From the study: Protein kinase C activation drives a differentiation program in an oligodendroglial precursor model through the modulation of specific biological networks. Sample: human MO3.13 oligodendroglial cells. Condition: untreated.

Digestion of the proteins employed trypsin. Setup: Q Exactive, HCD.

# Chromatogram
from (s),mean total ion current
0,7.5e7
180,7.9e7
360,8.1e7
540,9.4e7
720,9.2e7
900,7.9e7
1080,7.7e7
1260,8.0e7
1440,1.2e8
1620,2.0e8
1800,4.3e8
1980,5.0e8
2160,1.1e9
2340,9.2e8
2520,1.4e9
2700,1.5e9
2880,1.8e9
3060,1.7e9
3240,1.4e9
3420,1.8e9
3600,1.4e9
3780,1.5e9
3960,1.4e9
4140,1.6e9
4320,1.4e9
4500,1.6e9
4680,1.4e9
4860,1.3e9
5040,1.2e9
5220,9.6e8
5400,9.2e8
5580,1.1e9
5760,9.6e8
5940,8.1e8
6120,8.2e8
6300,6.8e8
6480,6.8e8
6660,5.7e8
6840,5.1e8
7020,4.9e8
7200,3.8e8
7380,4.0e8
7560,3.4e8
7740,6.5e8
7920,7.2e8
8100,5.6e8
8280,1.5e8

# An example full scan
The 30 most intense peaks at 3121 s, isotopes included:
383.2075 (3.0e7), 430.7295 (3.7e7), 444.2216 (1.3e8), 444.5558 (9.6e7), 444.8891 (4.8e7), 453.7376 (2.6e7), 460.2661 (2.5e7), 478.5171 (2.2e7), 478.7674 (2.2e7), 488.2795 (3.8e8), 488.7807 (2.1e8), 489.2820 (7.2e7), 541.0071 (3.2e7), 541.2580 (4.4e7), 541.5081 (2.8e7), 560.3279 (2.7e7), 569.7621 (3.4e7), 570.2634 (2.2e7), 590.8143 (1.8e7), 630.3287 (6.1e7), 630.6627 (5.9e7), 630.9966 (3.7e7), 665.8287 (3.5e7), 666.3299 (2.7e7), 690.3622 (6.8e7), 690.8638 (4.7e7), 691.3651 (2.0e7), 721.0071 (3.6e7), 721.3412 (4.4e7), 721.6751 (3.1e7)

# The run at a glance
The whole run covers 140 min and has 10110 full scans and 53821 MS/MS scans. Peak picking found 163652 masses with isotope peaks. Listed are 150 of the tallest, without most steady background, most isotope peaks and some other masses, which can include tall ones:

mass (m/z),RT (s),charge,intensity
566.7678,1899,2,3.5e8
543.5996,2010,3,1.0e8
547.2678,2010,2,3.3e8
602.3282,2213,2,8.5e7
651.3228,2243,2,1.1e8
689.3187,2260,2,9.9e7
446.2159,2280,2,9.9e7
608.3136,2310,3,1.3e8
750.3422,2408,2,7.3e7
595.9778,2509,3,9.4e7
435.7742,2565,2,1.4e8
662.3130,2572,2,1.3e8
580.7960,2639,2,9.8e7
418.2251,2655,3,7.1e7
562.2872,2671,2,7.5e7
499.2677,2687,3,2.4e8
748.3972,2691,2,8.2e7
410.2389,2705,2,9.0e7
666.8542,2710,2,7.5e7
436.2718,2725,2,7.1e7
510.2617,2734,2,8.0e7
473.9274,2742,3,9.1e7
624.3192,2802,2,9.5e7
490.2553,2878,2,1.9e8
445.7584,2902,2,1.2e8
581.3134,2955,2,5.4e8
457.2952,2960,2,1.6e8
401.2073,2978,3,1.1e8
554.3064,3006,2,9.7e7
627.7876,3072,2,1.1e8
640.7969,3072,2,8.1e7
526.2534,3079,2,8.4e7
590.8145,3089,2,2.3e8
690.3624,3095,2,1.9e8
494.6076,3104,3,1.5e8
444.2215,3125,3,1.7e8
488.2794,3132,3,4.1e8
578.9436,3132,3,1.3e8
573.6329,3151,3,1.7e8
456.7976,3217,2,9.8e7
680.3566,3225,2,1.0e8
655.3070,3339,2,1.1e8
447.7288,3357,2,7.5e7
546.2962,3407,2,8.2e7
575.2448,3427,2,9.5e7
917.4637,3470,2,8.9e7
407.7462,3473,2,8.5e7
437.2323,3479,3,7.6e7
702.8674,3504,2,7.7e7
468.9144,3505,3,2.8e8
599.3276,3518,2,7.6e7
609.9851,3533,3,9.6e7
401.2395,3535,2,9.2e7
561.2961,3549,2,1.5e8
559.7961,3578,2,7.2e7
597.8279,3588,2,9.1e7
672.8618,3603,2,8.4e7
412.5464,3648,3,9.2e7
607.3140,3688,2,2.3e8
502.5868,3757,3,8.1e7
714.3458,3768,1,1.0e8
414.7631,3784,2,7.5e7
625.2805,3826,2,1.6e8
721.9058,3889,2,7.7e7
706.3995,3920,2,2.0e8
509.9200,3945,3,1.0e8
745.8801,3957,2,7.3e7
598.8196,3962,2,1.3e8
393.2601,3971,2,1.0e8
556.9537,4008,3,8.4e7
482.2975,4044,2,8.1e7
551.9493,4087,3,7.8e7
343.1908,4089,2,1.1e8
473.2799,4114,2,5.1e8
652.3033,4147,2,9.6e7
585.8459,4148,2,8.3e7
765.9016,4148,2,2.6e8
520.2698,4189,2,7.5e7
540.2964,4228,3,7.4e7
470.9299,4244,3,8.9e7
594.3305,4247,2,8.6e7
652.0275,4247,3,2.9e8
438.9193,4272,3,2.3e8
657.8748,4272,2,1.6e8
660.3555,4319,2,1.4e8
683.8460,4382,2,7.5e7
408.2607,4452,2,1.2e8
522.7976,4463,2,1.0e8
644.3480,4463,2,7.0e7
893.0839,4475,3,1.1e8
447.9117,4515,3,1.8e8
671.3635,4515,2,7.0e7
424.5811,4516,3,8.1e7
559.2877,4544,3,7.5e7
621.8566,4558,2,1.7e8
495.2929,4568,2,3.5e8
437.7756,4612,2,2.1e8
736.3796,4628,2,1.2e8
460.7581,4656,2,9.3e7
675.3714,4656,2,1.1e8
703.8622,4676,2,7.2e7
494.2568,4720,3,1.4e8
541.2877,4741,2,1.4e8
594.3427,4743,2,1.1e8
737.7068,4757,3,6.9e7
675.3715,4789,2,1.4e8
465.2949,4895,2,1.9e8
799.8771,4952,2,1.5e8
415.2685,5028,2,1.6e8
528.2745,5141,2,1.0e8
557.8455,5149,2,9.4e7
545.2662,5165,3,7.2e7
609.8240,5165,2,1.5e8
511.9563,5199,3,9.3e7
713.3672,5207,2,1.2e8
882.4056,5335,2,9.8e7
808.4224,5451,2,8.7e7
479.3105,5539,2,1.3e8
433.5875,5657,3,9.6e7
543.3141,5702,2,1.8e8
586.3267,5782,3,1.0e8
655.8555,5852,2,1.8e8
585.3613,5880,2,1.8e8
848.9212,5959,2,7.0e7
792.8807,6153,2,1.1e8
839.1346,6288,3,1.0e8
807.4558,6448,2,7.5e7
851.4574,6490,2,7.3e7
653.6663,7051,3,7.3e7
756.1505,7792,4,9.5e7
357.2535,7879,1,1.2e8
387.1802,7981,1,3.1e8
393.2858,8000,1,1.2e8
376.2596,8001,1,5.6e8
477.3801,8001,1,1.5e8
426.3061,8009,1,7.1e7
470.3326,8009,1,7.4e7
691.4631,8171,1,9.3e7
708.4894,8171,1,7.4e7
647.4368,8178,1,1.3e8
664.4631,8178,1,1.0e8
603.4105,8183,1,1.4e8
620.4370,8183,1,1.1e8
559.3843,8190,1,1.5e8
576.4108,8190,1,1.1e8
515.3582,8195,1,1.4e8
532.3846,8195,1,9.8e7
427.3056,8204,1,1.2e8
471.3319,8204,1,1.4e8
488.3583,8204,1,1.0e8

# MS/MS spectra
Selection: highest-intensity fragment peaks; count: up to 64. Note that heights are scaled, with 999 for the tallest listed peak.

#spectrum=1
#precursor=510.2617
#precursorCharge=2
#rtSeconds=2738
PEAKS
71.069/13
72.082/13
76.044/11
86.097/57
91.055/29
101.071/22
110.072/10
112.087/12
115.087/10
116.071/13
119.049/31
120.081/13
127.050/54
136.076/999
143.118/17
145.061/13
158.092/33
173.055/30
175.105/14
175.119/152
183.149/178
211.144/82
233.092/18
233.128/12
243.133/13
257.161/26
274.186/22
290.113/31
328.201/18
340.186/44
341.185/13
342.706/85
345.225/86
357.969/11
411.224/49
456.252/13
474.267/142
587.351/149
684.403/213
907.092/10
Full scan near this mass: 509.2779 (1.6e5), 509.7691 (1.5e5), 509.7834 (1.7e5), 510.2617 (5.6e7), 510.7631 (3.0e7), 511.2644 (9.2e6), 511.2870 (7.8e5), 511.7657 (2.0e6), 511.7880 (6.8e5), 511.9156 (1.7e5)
Best hit: GDYPLEAVR
Probability: 0.99
Other possibilities: n/a
Source protein: Pyruvate kinase PKM (PKM, P14618)
Peak assignments: 136.08 Y immonium, 684.40 y6, 183.15 internal-PL-CO, 175.12 y1, 587.35 y5, 474.27 y4, 345.23 y3, 342.71 y6++, 211.14 internal-PL, 86.10 L/I immonium, 411.22 internal-PLEA, 340.19 internal-PLE, 158.09 y1-NH3, 173.06 b2, 257.16 y2-NH3, 274.19 y2, 328.20 y3-NH3, 243.13 internal-LE, 456.25 y4-H2O, 72.08 V immonium, 145.06 a2, 112.09 R-NH3 immonium

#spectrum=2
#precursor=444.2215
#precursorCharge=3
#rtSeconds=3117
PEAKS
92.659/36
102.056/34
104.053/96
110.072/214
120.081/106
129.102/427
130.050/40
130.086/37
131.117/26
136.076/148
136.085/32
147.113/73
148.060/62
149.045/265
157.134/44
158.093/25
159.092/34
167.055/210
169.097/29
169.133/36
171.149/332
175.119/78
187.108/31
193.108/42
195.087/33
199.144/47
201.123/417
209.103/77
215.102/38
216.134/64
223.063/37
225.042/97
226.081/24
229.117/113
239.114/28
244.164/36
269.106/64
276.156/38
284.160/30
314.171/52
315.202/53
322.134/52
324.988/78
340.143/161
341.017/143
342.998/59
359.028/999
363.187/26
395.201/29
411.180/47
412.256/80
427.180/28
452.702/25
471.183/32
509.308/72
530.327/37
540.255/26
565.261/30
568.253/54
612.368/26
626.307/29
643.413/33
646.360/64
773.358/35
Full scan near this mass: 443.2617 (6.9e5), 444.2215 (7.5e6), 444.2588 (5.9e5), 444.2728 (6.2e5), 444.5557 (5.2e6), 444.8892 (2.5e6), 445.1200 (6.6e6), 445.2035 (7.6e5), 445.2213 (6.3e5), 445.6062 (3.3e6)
Best hit: VVDLMAHMASKE
Probability: 0.99
Other possibilities: n/a
Source protein: Glyceraldehyde-3-phosphate dehydrogenase (GAPDH, P04406)
Peak assignments: 171.15 a2, 110.07 H immonium, 104.05 M immonium, 209.10 y4-NH3++, 148.06 y1, 314.17 b3, 199.14 b2, 130.05 y1-H2O, 276.16 y2, 773.36 y7, 102.06 E immonium, 565.26 y5, 363.19 y3, 452.70 y8++

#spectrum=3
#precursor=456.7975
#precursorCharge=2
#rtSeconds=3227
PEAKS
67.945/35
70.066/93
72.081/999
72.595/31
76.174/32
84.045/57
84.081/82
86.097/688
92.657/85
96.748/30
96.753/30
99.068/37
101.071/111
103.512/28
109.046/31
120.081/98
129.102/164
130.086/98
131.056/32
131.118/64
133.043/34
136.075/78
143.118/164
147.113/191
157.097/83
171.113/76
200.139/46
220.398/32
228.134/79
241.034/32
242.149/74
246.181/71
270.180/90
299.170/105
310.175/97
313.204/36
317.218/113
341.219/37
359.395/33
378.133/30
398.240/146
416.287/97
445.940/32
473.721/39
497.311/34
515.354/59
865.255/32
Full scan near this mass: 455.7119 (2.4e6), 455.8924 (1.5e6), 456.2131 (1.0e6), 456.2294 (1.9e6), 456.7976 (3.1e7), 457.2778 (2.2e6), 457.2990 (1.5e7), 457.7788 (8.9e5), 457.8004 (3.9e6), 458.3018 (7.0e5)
Best hit: VGLQVVAVK
Probability: 0.99
Other possibilities: n/a
Source protein: 60 kDa heat shock protein, mitochondrial (HSPD1, P10809)
Peak assignments: 72.08 V immonium, 86.10 L/I immonium, 147.11 y1, 143.12 internal-GL-CO, 129.10 a2, 398.24 b4, 317.22 y3, 101.07 Q immonium, 299.17 internal-GLQ, 130.09 y1-NH3, 416.29 y4, 270.18 b3, 157.10 b2, 84.08 K-NH3 immonium, 228.13 internal-QV, 171.11 internal-GL, 242.15 internal-LQ, 246.18 y2, 515.35 y5, 84.05 Q-NH3 immonium, 200.14 internal-QV-CO, 341.22 internal-LQV, 497.31 b5

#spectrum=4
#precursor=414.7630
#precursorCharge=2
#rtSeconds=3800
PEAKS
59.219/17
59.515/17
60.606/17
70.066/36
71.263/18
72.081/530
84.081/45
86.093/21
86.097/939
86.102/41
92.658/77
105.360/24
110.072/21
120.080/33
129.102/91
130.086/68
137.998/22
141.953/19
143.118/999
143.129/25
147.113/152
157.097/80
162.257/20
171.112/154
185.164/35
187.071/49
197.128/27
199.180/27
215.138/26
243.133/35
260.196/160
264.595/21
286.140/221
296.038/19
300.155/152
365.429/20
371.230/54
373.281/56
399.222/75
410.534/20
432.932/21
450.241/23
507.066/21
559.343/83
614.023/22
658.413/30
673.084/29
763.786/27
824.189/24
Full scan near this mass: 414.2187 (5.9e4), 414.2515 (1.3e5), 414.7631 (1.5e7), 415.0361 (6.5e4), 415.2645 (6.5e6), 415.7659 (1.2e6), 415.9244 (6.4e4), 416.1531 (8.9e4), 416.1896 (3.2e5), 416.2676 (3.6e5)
Best hit: GLVGEIIK
Probability: 0.99
Other possibilities: n/a
Source protein: Isoform 3 of Nucleoside diphosphate kinase B (NME2, P22392-2) (or a close relative)
Peak assignments: 143.12 a2, 86.10 L/I immonium, 72.08 V immonium, 286.14 internal-VGE, 260.20 y2, 171.11 b2, 300.16 internal-GEI, 147.11 y1, 129.10 y1-H2O, 559.34 y5, 157.10 internal-VG, 399.22 internal-LVGE, 130.09 y1-NH3, 373.28 y3, 187.07 internal-GE, 84.08 K-NH3 immonium, 243.13 internal-EI, 658.41 y6, 215.14 internal-EI-CO

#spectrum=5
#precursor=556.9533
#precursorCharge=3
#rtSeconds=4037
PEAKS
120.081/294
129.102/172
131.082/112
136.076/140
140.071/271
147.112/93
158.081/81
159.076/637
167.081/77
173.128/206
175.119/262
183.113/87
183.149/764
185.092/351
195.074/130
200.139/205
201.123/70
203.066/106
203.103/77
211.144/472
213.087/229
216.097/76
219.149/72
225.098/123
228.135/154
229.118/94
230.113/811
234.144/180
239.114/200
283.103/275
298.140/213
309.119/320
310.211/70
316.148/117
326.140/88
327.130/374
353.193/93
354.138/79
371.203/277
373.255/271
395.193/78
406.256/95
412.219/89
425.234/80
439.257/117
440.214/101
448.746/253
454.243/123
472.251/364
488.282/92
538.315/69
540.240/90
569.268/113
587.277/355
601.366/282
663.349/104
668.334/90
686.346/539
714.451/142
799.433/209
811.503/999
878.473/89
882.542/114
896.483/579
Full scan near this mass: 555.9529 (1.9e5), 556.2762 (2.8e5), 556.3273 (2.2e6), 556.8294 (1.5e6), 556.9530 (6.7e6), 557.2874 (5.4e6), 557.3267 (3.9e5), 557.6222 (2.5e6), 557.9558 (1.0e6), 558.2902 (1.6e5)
Best hit: ETNLDSLPLVDTHSK
Probability: 0.99
Other possibilities: n/a
Source protein: Vimentin (VIM, P08670)
Peak assignments: 896.48 y8, 686.35 y6, 327.13 b3-H2O, 472.25 y4, 587.28 y5, 371.20 y3, 448.75 y8++, 213.09 b2-H2O, 298.14 internal-LDS-H2O, 799.43 y7, 234.14 y2, 129.10 y1-H2O, 454.24 y4-H2O, 316.15 internal-LDS, 569.27 y5-H2O, 663.35 internal-PLVDTH, 440.21 b4-H2O, 147.11 y1, 353.19 y3-H2O, 668.33 y6-H2O, 878.47 y8-H2O, 354.14 internal-DTH, 203.10 a2, 310.21 internal-PLV

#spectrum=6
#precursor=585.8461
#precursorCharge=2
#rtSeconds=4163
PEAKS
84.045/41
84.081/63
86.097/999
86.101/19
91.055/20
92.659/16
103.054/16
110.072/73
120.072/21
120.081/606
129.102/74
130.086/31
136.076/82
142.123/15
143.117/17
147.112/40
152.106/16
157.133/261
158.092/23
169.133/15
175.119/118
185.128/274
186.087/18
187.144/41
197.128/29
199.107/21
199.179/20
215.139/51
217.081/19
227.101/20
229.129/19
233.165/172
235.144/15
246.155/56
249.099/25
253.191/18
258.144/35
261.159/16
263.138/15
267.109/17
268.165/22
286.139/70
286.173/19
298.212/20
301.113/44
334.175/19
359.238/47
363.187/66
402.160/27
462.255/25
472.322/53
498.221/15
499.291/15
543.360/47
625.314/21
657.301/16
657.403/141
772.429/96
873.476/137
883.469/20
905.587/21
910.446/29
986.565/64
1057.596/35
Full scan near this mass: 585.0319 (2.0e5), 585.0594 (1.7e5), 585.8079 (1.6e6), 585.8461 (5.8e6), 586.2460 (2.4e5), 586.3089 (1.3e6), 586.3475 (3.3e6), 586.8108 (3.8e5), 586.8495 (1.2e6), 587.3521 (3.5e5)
Best hit: IALTDNALIAR
Probability: 0.99
Other possibilities: n/a
Source protein: Large ribosomal subunit protein uL30 (RPL7, P18124)
Peak assignments: 86.10 L/I immonium, 185.13 b2, 157.13 a2, 657.40 y6, 873.48 y8, 175.12 y1, 772.43 y7, 986.57 y9, 246.16 y2, 472.32 y4, 215.14 internal-LT, 543.36 y5, 359.24 y3, 301.11 internal-DNA, 187.14 internal-LT-CO, 1057.60 y10, 197.13 internal-LT-H2O, 402.16 internal-TDNA, 158.09 y1-NH3, 268.17 internal-ALT-H2O, 298.21 b3, 229.13 y2-NH3, 217.08 internal-TD, 286.17 internal-ALT, 186.09 internal-NA

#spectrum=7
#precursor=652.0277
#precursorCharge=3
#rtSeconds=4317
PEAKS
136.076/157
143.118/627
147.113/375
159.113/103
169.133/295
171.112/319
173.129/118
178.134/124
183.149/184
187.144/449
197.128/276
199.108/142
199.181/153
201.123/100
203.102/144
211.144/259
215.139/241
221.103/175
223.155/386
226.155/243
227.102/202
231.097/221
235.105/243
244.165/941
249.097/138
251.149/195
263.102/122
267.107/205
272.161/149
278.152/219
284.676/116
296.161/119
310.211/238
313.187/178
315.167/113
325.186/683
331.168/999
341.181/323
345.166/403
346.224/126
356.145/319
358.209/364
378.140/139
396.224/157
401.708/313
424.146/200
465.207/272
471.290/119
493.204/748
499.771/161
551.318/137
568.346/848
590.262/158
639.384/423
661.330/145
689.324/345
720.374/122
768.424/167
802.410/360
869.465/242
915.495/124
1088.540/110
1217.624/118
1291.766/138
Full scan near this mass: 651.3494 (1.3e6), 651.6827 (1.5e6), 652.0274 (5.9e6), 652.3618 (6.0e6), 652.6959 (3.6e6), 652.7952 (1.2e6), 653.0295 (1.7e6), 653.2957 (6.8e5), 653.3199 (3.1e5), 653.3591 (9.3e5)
Best hit: VAPEEHPVLLTEAPLNPK
Probability: 0.98
Other possibilities: n/a
Source protein: Actin, cytoplasmic 2 (ACTG1, P63261) (or a close relative)
Peak assignments: 244.17 y2, 568.35 y5, 493.20 internal-PEEH, 325.19 internal-PLN, 143.12 a2, 639.38 y6, 147.11 y1, 358.21 y3, 689.32 internal-PEEHPV, 341.18 y3-NH3, 171.11 b2, 356.15 internal-PEE, 226.16 y2-H2O, 869.47 y8, 310.21 internal-PVL, 768.42 y7, 396.22 internal-APLN, 1291.77 y12, 551.32 y5-NH3, 471.29 y4, 284.68 y5++

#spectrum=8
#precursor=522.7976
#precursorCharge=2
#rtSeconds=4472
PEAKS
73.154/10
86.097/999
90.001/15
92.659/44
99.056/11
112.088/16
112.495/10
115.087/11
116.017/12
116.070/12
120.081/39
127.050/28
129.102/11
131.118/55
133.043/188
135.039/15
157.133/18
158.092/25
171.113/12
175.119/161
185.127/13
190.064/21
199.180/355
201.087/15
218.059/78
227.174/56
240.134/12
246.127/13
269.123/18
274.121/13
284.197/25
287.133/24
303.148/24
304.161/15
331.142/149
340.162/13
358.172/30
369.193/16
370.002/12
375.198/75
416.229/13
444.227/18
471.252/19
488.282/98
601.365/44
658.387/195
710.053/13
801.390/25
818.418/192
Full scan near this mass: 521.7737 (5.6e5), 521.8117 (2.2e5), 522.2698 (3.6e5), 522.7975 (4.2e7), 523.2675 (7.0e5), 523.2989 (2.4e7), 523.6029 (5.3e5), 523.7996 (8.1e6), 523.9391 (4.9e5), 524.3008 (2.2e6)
Best hit: LLC[+57.0215]GLLAER
Probability: 0.99
Other possibilities: n/a
Source protein: Macrophage migration inhibitory factor (MIF, P14174)
Peak assignments: 86.10 L/I immonium, 199.18 a2, 658.39 y6, 818.42 y7, 133.04 C(cam) immonium, 175.12 y1, 331.14 internal-LC[+57.0215]G, 488.28 y4, 218.06 internal-C[+57.0215]G, 375.20 y3, 227.17 b2, 601.37 y5, 358.17 y3-NH3, 158.09 y1-NH3, 284.20 internal-GLL, 801.39 y7-NH3, 287.13 y2-NH3, 190.06 internal-C[+57.0215]G-CO, 471.25 y4-NH3, 157.13 internal-LA-CO, 444.23 b4, 369.19 b3-H2O, 112.09 R-NH3 immonium, 304.16 y2, 201.09 internal-AE, 274.12 internal-LC[+57.0215], 246.13 internal-LC[+57.0215]-CO, 416.23 a4, 185.13 internal-LA, 171.11 internal-GL

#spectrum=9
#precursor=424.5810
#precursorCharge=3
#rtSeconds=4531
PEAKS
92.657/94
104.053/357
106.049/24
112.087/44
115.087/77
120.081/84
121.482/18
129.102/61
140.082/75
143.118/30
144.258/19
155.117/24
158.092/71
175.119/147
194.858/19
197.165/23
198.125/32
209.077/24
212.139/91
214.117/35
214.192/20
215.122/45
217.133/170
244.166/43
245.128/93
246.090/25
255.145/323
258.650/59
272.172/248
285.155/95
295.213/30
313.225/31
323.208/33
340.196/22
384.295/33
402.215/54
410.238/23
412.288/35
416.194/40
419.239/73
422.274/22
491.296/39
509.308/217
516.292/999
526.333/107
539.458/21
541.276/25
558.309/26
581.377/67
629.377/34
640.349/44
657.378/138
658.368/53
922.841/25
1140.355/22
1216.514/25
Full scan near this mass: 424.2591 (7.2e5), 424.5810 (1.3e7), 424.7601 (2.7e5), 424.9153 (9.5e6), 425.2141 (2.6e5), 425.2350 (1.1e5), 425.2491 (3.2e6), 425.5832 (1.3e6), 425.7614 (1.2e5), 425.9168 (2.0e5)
Best hit: KLAVNMVPFPR
Probability: 0.99
Other possibilities: n/a
Source protein: Tubulin beta chain (TUBB, P07437) (or a close relative)
Peak assignments: 516.29 y4, 104.05 M immonium, 255.15 y2-NH3, 272.17 y2, 509.31 b5-NH3, 217.13 internal-PF-CO, 175.12 y1, 657.38 b6, 526.33 b5, 285.16 internal-AVN, 245.13 internal-PF, 120.08 F immonium, 419.24 y3, 158.09 y1-NH3, 258.65 y4++, 402.22 y3-NH3, 112.09 R-NH3 immonium, 640.35 b6-NH3, 416.19 internal-AVNM, 412.29 b4, 214.12 internal-VN, 629.38 a6, 384.30 a4, 313.23 b3, 295.21 b3-H2O, 246.09 internal-NM, 214.19 a2

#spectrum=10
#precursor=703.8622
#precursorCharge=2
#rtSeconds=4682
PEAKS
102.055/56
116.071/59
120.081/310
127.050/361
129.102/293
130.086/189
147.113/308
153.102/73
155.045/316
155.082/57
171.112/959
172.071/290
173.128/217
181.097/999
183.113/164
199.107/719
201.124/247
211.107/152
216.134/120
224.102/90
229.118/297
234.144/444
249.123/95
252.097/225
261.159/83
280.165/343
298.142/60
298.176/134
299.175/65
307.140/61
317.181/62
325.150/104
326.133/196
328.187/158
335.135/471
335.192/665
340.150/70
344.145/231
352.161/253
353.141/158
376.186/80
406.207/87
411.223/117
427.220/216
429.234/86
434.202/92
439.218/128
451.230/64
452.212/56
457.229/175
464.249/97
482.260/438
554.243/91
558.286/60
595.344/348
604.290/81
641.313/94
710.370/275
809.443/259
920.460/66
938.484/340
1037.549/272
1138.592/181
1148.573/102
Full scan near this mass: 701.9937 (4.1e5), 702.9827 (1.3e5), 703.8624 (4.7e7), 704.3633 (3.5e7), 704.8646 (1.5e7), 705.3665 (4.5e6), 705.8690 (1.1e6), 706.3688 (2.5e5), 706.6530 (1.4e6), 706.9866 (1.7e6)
Best hit: GNPTVEVDLFTSK
Probability: 0.99
Other possibilities: n/a
Source protein: Alpha-enolase (ENO1, P06733)
Peak assignments: 181.10 internal-PT-H2O, 171.11 internal-PT-CO, 199.11 internal-PT, 335.19 y3, 234.14 y2, 482.26 y4, 595.34 y5, 280.17 internal-PTV-H2O, 938.48 y8, 155.05 b2-NH3, 120.08 F immonium, 147.11 y1, 229.12 internal-VE, 129.10 y1-H2O, 172.07 b2, 710.37 y6, 1037.55 y9, 809.44 y7, 352.16 b4-H2O, 201.12 internal-TV, 344.15 internal-EVD, 252.10 b3-NH3, 173.13 internal-TV-CO, 427.22 internal-PTVE, 326.13 internal-EVD-H2O, 130.09 y1-NH3, 1138.59 y10, 457.23 internal-EVDL, 183.11 internal-TV-H2O, 353.14 b4-NH3, 328.19 internal-VEV, 211.11 internal-VE-H2O, 298.18 internal-PTV, 216.13 y2-H2O, 464.25 y4-H2O, 249.12 internal-FT, 641.31 internal-PTVEVD, 429.23 internal-TVEV, 261.16 internal-LF, 376.19 internal-DLF, 451.23 b5-H2O, 317.18 y3-H2O, 102.06 E immonium, 452.21 b5-NH3

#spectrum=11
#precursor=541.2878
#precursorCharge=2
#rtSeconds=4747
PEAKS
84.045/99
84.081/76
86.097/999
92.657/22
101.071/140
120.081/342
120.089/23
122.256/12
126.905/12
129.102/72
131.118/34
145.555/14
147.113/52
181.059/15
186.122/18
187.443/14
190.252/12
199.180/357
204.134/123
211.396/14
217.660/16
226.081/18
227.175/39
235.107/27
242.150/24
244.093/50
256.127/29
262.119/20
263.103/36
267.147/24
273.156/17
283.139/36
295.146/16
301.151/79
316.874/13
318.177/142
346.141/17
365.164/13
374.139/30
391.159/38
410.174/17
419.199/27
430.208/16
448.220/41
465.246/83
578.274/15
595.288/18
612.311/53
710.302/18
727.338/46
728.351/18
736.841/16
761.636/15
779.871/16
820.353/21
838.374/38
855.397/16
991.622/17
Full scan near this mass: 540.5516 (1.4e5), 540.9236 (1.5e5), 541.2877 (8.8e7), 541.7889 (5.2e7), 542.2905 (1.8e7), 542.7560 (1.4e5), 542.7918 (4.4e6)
Best hit: LLQDFFNGK
Probability: 0.99
Other possibilities: n/a
Source protein: Heat shock cognate 71 kDa protein (HSPA8, P11142) (or a close relative)
Peak assignments: 86.10 L/I immonium, 199.18 a2, 120.08 F immonium, 318.18 y3, 101.07 Q immonium, 204.13 y2, 84.05 Q-NH3 immonium, 465.25 y4, 301.15 y3-NH3, 84.08 K-NH3 immonium, 129.10 y1-H2O, 612.31 y5, 147.11 y1, 244.09 internal-QD, 727.34 y6, 448.22 y4-NH3, 227.18 b2, 838.37 y7-NH3, 391.16 internal-QDF, 263.10 internal-DF, 235.11 internal-DF-CO, 419.20 y7-H2O++, 267.15 internal-FF-CO, 242.15 internal-LQ, 262.12 internal-FN, 186.12 y2-H2O, 595.29 y5-NH3, 410.17 internal-DFF, 295.15 internal-FF, 855.40 y7

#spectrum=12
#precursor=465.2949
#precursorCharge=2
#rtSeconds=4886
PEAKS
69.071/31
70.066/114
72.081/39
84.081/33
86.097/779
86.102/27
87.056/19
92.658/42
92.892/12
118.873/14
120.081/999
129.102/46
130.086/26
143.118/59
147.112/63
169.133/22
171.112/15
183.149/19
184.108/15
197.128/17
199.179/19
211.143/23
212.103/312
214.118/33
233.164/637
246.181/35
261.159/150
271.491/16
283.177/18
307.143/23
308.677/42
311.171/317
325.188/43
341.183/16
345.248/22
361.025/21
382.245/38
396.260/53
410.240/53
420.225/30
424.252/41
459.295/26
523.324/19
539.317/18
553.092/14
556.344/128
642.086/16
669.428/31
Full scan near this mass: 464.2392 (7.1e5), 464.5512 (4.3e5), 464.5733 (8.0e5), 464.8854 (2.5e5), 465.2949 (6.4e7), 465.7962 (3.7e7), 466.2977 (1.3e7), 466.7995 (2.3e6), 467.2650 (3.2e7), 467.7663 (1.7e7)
Best hit: FIIPNVVK
Probability: 0.99
Other possibilities: n/a
Source protein: L-lactate dehydrogenase A chain (LDHA, P00338)
Peak assignments: 120.08 F immonium, 86.10 L/I immonium, 233.16 a2, 311.17 internal-PNV, 212.10 internal-PN, 261.16 b2, 556.34 y5, 70.07 P immonium, 147.11 y1, 410.24 internal-PNVV, 129.10 y1-H2O, 325.19 internal-IPN, 424.25 internal-IPNV, 72.08 V immonium, 246.18 y2, 214.12 internal-NV, 84.08 K-NH3 immonium, 669.43 y6, 130.09 y1-NH3, 459.30 y4, 211.14 internal-IP, 345.25 y3, 87.06 N immonium, 183.15 internal-IP-CO, 539.32 y5-NH3, 184.11 internal-PN-CO

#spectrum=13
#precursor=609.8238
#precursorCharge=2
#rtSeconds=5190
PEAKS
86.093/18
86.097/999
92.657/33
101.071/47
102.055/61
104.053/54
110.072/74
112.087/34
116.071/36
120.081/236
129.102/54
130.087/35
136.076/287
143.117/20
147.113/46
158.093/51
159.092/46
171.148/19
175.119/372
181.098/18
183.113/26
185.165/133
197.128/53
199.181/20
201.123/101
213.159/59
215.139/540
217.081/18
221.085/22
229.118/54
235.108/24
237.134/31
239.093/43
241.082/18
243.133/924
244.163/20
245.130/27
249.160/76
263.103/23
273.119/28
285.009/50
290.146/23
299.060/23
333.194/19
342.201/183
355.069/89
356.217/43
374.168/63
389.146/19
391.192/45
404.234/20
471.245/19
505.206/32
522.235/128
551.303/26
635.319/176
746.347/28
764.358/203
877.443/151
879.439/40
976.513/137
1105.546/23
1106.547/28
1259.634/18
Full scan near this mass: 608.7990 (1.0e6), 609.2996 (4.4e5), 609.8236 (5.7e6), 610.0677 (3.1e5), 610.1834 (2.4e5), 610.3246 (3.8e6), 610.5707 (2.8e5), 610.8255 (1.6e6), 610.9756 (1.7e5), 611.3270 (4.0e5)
Best hit: IEVIEIMTDR
Probability: 0.99
Other possibilities: n/a
Source protein: Heterogeneous nuclear ribonucleoprotein A1 (HNRNPA1, P09651) (or a close relative)
Peak assignments: 86.10 L/I immonium, 243.13 b2, 215.14 a2, 175.12 y1, 764.36 y6, 342.20 b3, 635.32 y5, 877.44 y7, 976.51 y8, 185.17 internal-VI-CO, 522.24 y4, 201.12 internal-EV-CO, 374.17 y3-NH3, 102.06 E immonium, 213.16 internal-VI, 104.05 M immonium, 229.12 internal-EV, 158.09 y1-NH3, 391.19 y3, 356.22 internal-IEI, 112.09 R-NH3 immonium, 505.21 y4-NH3, 273.12 y2-NH3, 746.35 y6-H2O, 1106.55 y9 isotope, 245.13 internal-IM, 290.15 y2, 1105.55 y9, 471.25 internal-EVIE, 217.08 internal-TD

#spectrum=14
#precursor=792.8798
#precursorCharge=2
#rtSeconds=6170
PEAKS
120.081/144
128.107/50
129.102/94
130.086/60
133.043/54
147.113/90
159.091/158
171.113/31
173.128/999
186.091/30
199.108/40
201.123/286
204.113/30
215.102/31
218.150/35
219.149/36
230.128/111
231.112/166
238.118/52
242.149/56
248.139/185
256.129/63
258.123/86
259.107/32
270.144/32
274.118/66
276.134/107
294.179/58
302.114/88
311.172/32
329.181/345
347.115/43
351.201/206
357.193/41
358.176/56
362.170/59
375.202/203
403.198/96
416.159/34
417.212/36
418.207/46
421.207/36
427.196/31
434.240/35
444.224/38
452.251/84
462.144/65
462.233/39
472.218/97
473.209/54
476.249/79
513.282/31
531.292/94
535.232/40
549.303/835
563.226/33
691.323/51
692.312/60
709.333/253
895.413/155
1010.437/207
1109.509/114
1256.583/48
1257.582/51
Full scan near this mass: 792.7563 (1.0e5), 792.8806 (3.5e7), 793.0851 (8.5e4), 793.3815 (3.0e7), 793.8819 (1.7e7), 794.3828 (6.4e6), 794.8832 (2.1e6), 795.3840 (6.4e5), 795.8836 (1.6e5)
Best hit: SIQFVDWC[+57.0215]PTGFK
Probability: 0.99
Other possibilities: n/a
Source protein: Tubulin alpha-1B chain (TUBA1B, P68363) (or a close relative)
Peak assignments: 173.13 a2, 549.30 y5, 329.18 b3, 201.12 b2, 709.33 y6, 1010.44 y8, 351.20 y3, 375.20 internal-QFV, 248.14 internal-QF-CO, 159.09 W immonium, 895.41 y7, 120.08 F immonium, 1109.51 y9, 276.13 internal-QF, 403.20 internal-PTGF, 129.10 y1-H2O, 531.29 y5-H2O, 147.11 y1, 302.11 internal-DW, 452.25 y4, 476.25 b4, 274.12 internal-DW-CO, 462.14 internal-DWC[+57.0215], 256.13 internal-PTG, 692.31 y6-NH3, 130.09 y1-NH3, 362.17 internal-FVD, 294.18 y2, 242.15 internal-IQ, 133.04 C(cam) immonium, 238.12 internal-PTG-H2O, 1257.58 y10 isotope, 691.32 y6-H2O, 1256.58 y10, 347.12 internal-WC[+57.0215], 199.11 internal-PT, 434.24 y4-H2O, 416.16 internal-C[+57.0215]PTG, 311.17 b3-H2O, 171.11 internal-PT-CO, 215.10 internal-VD

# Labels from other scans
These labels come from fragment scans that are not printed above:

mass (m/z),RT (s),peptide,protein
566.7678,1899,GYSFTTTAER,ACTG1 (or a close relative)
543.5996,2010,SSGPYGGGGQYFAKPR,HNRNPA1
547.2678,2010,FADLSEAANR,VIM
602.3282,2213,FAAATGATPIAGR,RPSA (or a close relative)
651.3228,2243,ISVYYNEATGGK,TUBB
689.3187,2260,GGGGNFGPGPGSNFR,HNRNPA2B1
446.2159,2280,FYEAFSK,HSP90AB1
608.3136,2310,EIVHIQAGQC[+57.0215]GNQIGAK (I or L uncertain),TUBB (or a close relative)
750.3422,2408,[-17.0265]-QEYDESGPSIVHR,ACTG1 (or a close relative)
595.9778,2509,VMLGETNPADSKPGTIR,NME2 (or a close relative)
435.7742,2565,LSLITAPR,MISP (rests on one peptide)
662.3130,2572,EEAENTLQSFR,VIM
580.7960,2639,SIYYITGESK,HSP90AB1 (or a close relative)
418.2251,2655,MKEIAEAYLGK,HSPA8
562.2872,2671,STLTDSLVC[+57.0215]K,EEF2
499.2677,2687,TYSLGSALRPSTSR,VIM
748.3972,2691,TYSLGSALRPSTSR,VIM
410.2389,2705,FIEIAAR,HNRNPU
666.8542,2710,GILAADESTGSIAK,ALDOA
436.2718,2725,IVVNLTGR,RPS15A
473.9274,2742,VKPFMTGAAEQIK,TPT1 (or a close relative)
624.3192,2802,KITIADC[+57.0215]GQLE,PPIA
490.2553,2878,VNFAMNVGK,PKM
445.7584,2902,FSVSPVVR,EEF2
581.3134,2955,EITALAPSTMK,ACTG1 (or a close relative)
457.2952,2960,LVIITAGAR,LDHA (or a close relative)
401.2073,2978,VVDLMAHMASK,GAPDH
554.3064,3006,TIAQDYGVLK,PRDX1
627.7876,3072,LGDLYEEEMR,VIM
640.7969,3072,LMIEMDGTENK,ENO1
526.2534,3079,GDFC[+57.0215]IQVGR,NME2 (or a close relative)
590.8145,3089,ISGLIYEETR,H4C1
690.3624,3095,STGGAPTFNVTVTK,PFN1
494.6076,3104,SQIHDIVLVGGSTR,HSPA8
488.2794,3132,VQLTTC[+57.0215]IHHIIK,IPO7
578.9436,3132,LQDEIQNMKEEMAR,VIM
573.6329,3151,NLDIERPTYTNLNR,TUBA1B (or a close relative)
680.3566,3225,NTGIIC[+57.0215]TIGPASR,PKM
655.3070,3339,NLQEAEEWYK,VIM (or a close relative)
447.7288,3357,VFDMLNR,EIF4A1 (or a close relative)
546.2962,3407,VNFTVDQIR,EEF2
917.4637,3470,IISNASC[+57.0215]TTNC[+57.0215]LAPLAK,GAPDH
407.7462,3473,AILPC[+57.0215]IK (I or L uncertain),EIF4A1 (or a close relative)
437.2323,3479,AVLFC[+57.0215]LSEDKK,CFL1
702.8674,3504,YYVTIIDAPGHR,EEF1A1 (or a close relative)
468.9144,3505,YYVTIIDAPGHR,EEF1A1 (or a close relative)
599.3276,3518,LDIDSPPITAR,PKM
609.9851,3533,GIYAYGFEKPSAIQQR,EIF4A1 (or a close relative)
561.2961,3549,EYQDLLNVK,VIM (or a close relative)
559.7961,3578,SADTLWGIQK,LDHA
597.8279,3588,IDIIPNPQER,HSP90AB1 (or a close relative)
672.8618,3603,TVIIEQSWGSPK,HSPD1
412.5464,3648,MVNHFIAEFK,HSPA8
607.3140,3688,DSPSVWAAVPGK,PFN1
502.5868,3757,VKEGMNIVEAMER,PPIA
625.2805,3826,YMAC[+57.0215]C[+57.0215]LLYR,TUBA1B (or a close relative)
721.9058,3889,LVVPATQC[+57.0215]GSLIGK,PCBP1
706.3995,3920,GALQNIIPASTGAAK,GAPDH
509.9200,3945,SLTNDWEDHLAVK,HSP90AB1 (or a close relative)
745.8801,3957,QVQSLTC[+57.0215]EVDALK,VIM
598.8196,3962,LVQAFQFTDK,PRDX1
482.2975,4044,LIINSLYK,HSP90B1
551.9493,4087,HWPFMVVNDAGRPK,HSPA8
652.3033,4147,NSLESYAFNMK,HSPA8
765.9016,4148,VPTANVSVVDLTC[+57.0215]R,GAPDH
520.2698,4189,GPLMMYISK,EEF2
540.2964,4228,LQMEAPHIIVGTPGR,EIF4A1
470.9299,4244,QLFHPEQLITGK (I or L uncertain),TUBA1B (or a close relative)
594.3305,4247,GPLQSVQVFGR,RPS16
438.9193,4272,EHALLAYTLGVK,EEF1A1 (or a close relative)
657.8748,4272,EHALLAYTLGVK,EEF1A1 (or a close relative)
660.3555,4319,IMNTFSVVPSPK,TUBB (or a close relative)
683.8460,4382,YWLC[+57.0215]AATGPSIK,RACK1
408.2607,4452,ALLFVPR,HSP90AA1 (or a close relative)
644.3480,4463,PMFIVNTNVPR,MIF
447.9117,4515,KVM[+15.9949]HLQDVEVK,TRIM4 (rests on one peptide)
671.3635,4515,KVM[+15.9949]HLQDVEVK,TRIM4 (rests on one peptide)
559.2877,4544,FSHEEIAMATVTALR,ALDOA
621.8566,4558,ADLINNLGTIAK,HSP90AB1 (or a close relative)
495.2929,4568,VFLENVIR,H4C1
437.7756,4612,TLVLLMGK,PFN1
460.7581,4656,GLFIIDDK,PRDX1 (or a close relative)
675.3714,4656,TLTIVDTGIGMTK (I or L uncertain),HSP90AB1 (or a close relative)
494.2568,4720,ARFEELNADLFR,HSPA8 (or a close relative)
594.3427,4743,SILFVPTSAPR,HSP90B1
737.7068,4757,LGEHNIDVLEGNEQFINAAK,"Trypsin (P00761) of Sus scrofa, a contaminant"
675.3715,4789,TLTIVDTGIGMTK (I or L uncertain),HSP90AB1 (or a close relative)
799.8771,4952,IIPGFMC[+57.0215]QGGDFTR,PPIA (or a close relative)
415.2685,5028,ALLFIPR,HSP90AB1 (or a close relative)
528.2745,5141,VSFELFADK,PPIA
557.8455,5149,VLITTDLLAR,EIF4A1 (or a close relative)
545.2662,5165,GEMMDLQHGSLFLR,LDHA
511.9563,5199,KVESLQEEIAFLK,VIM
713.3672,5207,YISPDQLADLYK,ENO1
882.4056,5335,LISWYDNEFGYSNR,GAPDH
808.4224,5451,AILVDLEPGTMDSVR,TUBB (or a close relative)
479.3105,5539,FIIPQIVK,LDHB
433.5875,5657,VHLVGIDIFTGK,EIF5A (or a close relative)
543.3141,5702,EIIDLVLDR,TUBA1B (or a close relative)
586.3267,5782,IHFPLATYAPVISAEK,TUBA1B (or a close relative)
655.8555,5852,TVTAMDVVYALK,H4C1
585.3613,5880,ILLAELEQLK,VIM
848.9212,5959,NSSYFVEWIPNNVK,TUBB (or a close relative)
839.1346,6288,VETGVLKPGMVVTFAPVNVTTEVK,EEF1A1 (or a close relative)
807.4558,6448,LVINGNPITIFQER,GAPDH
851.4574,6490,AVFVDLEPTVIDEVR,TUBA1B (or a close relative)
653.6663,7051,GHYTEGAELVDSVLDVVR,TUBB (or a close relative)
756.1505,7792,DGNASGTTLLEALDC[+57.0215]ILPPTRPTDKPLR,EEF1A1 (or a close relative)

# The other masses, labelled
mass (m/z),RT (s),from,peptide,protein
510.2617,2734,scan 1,GDYPLEAVR,PKM
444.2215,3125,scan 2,VVDLMAHMASKE,GAPDH
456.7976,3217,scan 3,VGLQVVAVK,HSPD1
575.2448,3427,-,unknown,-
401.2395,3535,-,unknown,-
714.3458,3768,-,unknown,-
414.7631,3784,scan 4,GLVGEIIK,NME2 (or a close relative)
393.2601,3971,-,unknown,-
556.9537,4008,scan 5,ETNLDSLPLVDTHSK,VIM
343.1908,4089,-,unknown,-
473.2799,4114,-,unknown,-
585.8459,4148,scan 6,IALTDNALIAR,RPL7
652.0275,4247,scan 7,VAPEEHPVLLTEAPLNPK,ACTG1 (or a close relative)
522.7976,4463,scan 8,LLC[+57.0215]GLLAER,MIF
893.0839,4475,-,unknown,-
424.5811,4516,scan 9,KLAVNMVPFPR,TUBB (or a close relative)
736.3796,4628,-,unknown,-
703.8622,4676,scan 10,GNPTVEVDLFTSK,ENO1
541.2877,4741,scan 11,LLQDFFNGK,HSPA8 (or a close relative)
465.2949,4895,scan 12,FIIPNVVK,LDHA
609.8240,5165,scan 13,IEVIEIMTDR,HNRNPA1 (or a close relative)
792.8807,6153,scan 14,SIQFVDWC[+57.0215]PTGFK,TUBA1B (or a close relative)
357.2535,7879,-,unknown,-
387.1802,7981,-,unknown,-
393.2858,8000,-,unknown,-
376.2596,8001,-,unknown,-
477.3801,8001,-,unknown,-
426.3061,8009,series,"likely a PEG-type polymer or detergent, in a series 44.026 Da apart in neutral mass",-
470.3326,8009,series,"likely a PEG-type polymer or detergent, in a series 44.026 Da apart in neutral mass",-
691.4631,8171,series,"likely a PEG-type polymer or detergent, in a series 44.026 Da apart in neutral mass",-
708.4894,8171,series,"likely a PEG-type polymer or detergent, in a series 44.026 Da apart in neutral mass",-
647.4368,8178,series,"likely a PEG-type polymer or detergent, in a series 44.026 Da apart in neutral mass",-
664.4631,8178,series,"likely a PEG-type polymer or detergent, in a series 44.026 Da apart in neutral mass",-
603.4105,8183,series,"likely a PEG-type polymer or detergent, in a series 44.026 Da apart in neutral mass",-
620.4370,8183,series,"likely a PEG-type polymer or detergent, in a series 44.026 Da apart in neutral mass",-
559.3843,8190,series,"likely a PEG-type polymer or detergent, in a series 44.026 Da apart in neutral mass",-
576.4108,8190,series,"likely a PEG-type polymer or detergent, in a series 44.026 Da apart in neutral mass",-
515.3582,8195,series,"likely a PEG-type polymer or detergent, in a series 44.026 Da apart in neutral mass",-
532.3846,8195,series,"likely a PEG-type polymer or detergent, in a series 44.026 Da apart in neutral mass",-
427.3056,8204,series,"likely a PEG-type polymer or detergent, in a series 44.026 Da apart in neutral mass",-
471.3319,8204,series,"likely a PEG-type polymer or detergent, in a series 44.026 Da apart in neutral mass",-
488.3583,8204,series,"likely a PEG-type polymer or detergent, in a series 44.026 Da apart in neutral mass",-

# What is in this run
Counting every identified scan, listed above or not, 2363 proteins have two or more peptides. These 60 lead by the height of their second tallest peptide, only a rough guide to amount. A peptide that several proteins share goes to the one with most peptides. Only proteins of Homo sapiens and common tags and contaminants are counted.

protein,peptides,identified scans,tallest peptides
"Actin, cytoplasmic 2 (ACTG1, P63261)",34,220,5.4e8 4.0e8 3.5e8
"Histone H4 (H4C1, P62805)",11,55,3.5e8 3.4e8 2.3e8
"Elongation factor 1-alpha 1 (EEF1A1, P68104) (or a close relative)",34,138,5.4e8 2.8e8 2.3e8
"Vimentin (VIM, P08670)",33,164,3.3e8 2.4e8 2.1e8
"Profilin-1 (PFN1, P07737)",9,39,2.3e8 2.1e8 1.9e8
"Glyceraldehyde-3-phosphate dehydrogenase (GAPDH, P04406)",17,93,2.6e8 2.0e8 1.7e8
"Tubulin alpha-1B chain (TUBA1B, P68363) (or a close relative)",29,139,2.0e8 1.8e8 1.7e8
"Heat shock protein HSP 90-beta (HSP90AB1, P08238)",42,196,1.7e8 1.7e8 1.6e8
"Tubulin beta chain (TUBB, P07437)",36,175,2.1e8 1.6e8 1.4e8
"L-lactate dehydrogenase A chain (LDHA, P00338)",16,58,1.9e8 1.6e8 7.2e7
"Heat shock cognate 71 kDa protein (HSPA8, P11142)",32,166,1.5e8 1.4e8 1.4e8
"Peroxiredoxin-1 (PRDX1, Q06830)",15,53,1.3e8 1.3e8 9.7e7
"Pyruvate kinase PKM (PKM, P14618)",37,126,1.9e8 1.0e8 9.8e7
"Heterogeneous nuclear ribonucleoprotein A1 (HNRNPA1, P09651)",19,89,1.5e8 1.0e8 6.5e7
"Peptidyl-prolyl cis-trans isomerase A (PPIA, P62937)",12,51,1.5e8 1.0e8 9.5e7
"Eukaryotic initiation factor 4A-I (EIF4A1, P60842)",25,81,9.6e7 9.4e7 8.5e7
"Isoform 3 of Nucleoside diphosphate kinase B (NME2, P22392-2) (or a close relative)",14,47,1.2e8 9.4e7 8.4e7
"14-3-3 protein epsilon (YWHAE, P62258)",13,31,3.1e8 8.9e7 1.8e7
"60 kDa heat shock protein, mitochondrial (HSPD1, P10809)",32,82,9.8e7 8.4e7 6.1e7
"Elongation factor 2 (EEF2, P13639)",36,102,1.2e8 8.3e7 8.2e7
"Alpha-enolase (ENO1, P06733)",17,81,1.2e8 8.1e7 7.2e7
"Endoplasmin (HSP90B1, P14625)",25,73,1.1e8 8.1e7 6.4e7
"Fructose-bisphosphate aldolase A (ALDOA, P04075)",16,59,7.5e7 7.5e7 5.8e7
"Macrophage migration inhibitory factor (MIF, P14174)",3,7,1.0e8 7.0e7 1.3e6
"Fascin (FSCN1, Q16658)",13,30,6.6e7 6.3e7 3.8e7
"Heterogeneous nuclear ribonucleoprotein U (HNRNPU, Q00839)",18,46,9.0e7 6.2e7 2.9e7
"Small ribosomal subunit protein RACK1 (RACK1, P63244)",22,72,7.5e7 6.1e7 5.1e7
"Heterogeneous nuclear ribonucleoproteins C1/C2 (HNRNPC, P07910)",9,26,6.7e7 6.1e7 2.3e7
"Poly(rC)-binding protein 1 (PCBP1, Q15365)",12,38,7.7e7 6.0e7 2.4e7
"Histone H2B type 3-B (H2BC26, Q8N257) (or a close relative)",4,12,1.3e8 6.0e7 1.2e7
"L-lactate dehydrogenase B chain (LDHB, P07195)",11,30,1.3e8 5.8e7 3.6e7
"Heterogeneous nuclear ribonucleoprotein D-like (HNRNPDL, O14979)",11,24,6.2e7 5.8e7 1.8e7
"Small ribosomal subunit protein uS2 (RPSA, P08865)",13,36,8.5e7 5.6e7 4.7e7
"Small ribosomal subunit protein eS4, X isoform (RPS4X, P62701)",8,24,6.4e7 5.6e7 4.2e7
"GTP-binding nuclear protein Ran (RAN, P62826)",8,22,6.1e7 5.6e7 3.6e7
"Small ribosomal subunit protein uS8 (RPS15A, P62244)",7,18,7.1e7 5.5e7 5.3e7
"Cofilin-1 (CFL1, P23528)",12,35,7.6e7 5.4e7 5.3e7
"Triosephosphate isomerase (TPI1, P60174)",15,50,6.1e7 5.3e7 4.6e7
"ADP/ATP translocase 2 (SLC25A5, P05141)",14,29,2.3e8 5.0e7 3.0e7
"Heterogeneous nuclear ribonucleoproteins A2/B1 (HNRNPA2B1, P22626)",17,60,9.9e7 4.9e7 4.4e7
"Small ribosomal subunit protein eS1 (RPS3A, P61247)",11,29,5.7e7 4.9e7 4.7e7
"Elongation factor 1-gamma (EEF1G, P26641)",18,48,5.0e7 4.8e7 3.1e7
"X-ray repair cross-complementing protein 5 (XRCC5, P13010)",24,42,5.2e7 4.7e7 3.1e7
"Translationally-controlled tumor protein (TPT1, P13693)",6,26,9.1e7 4.7e7 2.3e7
"Heterogeneous nuclear ribonucleoprotein K (HNRNPK, P61978)",9,42,5.0e7 4.6e7 2.0e7
"Poly(rC)-binding protein 2 (PCBP2, Q15366)",10,23,5.3e7 4.3e7 1.3e7
"Heat shock protein HSP 90-alpha (HSP90AA1, P07900)",22,105,1.2e8 4.2e7 4.1e7
"Small ribosomal subunit protein uS5 (RPS2, P15880)",9,22,4.8e7 4.2e7 3.6e7
"T-complex protein 1 subunit alpha (TCP1, P17987)",25,57,4.4e7 4.1e7 3.4e7
"Nucleophosmin (NPM1, P06748)",6,38,6.7e7 4.1e7 1.6e7
"Peptidyl-prolyl cis-trans isomerase B (PPIB, P23284)",12,35,6.3e7 4.1e7 4.1e7
"Large ribosomal subunit protein eL14 (RPL14, P50914)",5,20,5.4e7 4.1e7 2.7e7
"Adenosylhomocysteinase (AHCY, P23526)",17,33,4.4e7 4.0e7 3.8e7
"Large ribosomal subunit protein uL10 (RPLP0, P05388)",12,27,4.2e7 3.9e7 2.4e7
"Small ribosomal subunit protein uS9 (RPS16, P62249)",6,15,8.6e7 3.9e7 2.2e7
"Small ribosomal subunit protein eS12 (RPS12, P25398)",4,14,5.5e7 3.8e7 1.3e7
"Large ribosomal subunit protein eL22 (RPL22, P35268)",3,6,4.7e7 3.7e7 7.1e6
"Transcription intermediary factor 1-beta (TRIM28, Q13263)",22,59,5.2e7 3.6e7 2.3e7
"Small ribosomal subunit protein uS3 (RPS3, P23396)",16,40,5.0e7 3.6e7 3.4e7
"Eukaryotic translation initiation factor 5A-1 (EIF5A, P63241)",10,33,9.6e7 3.6e7 3.4e7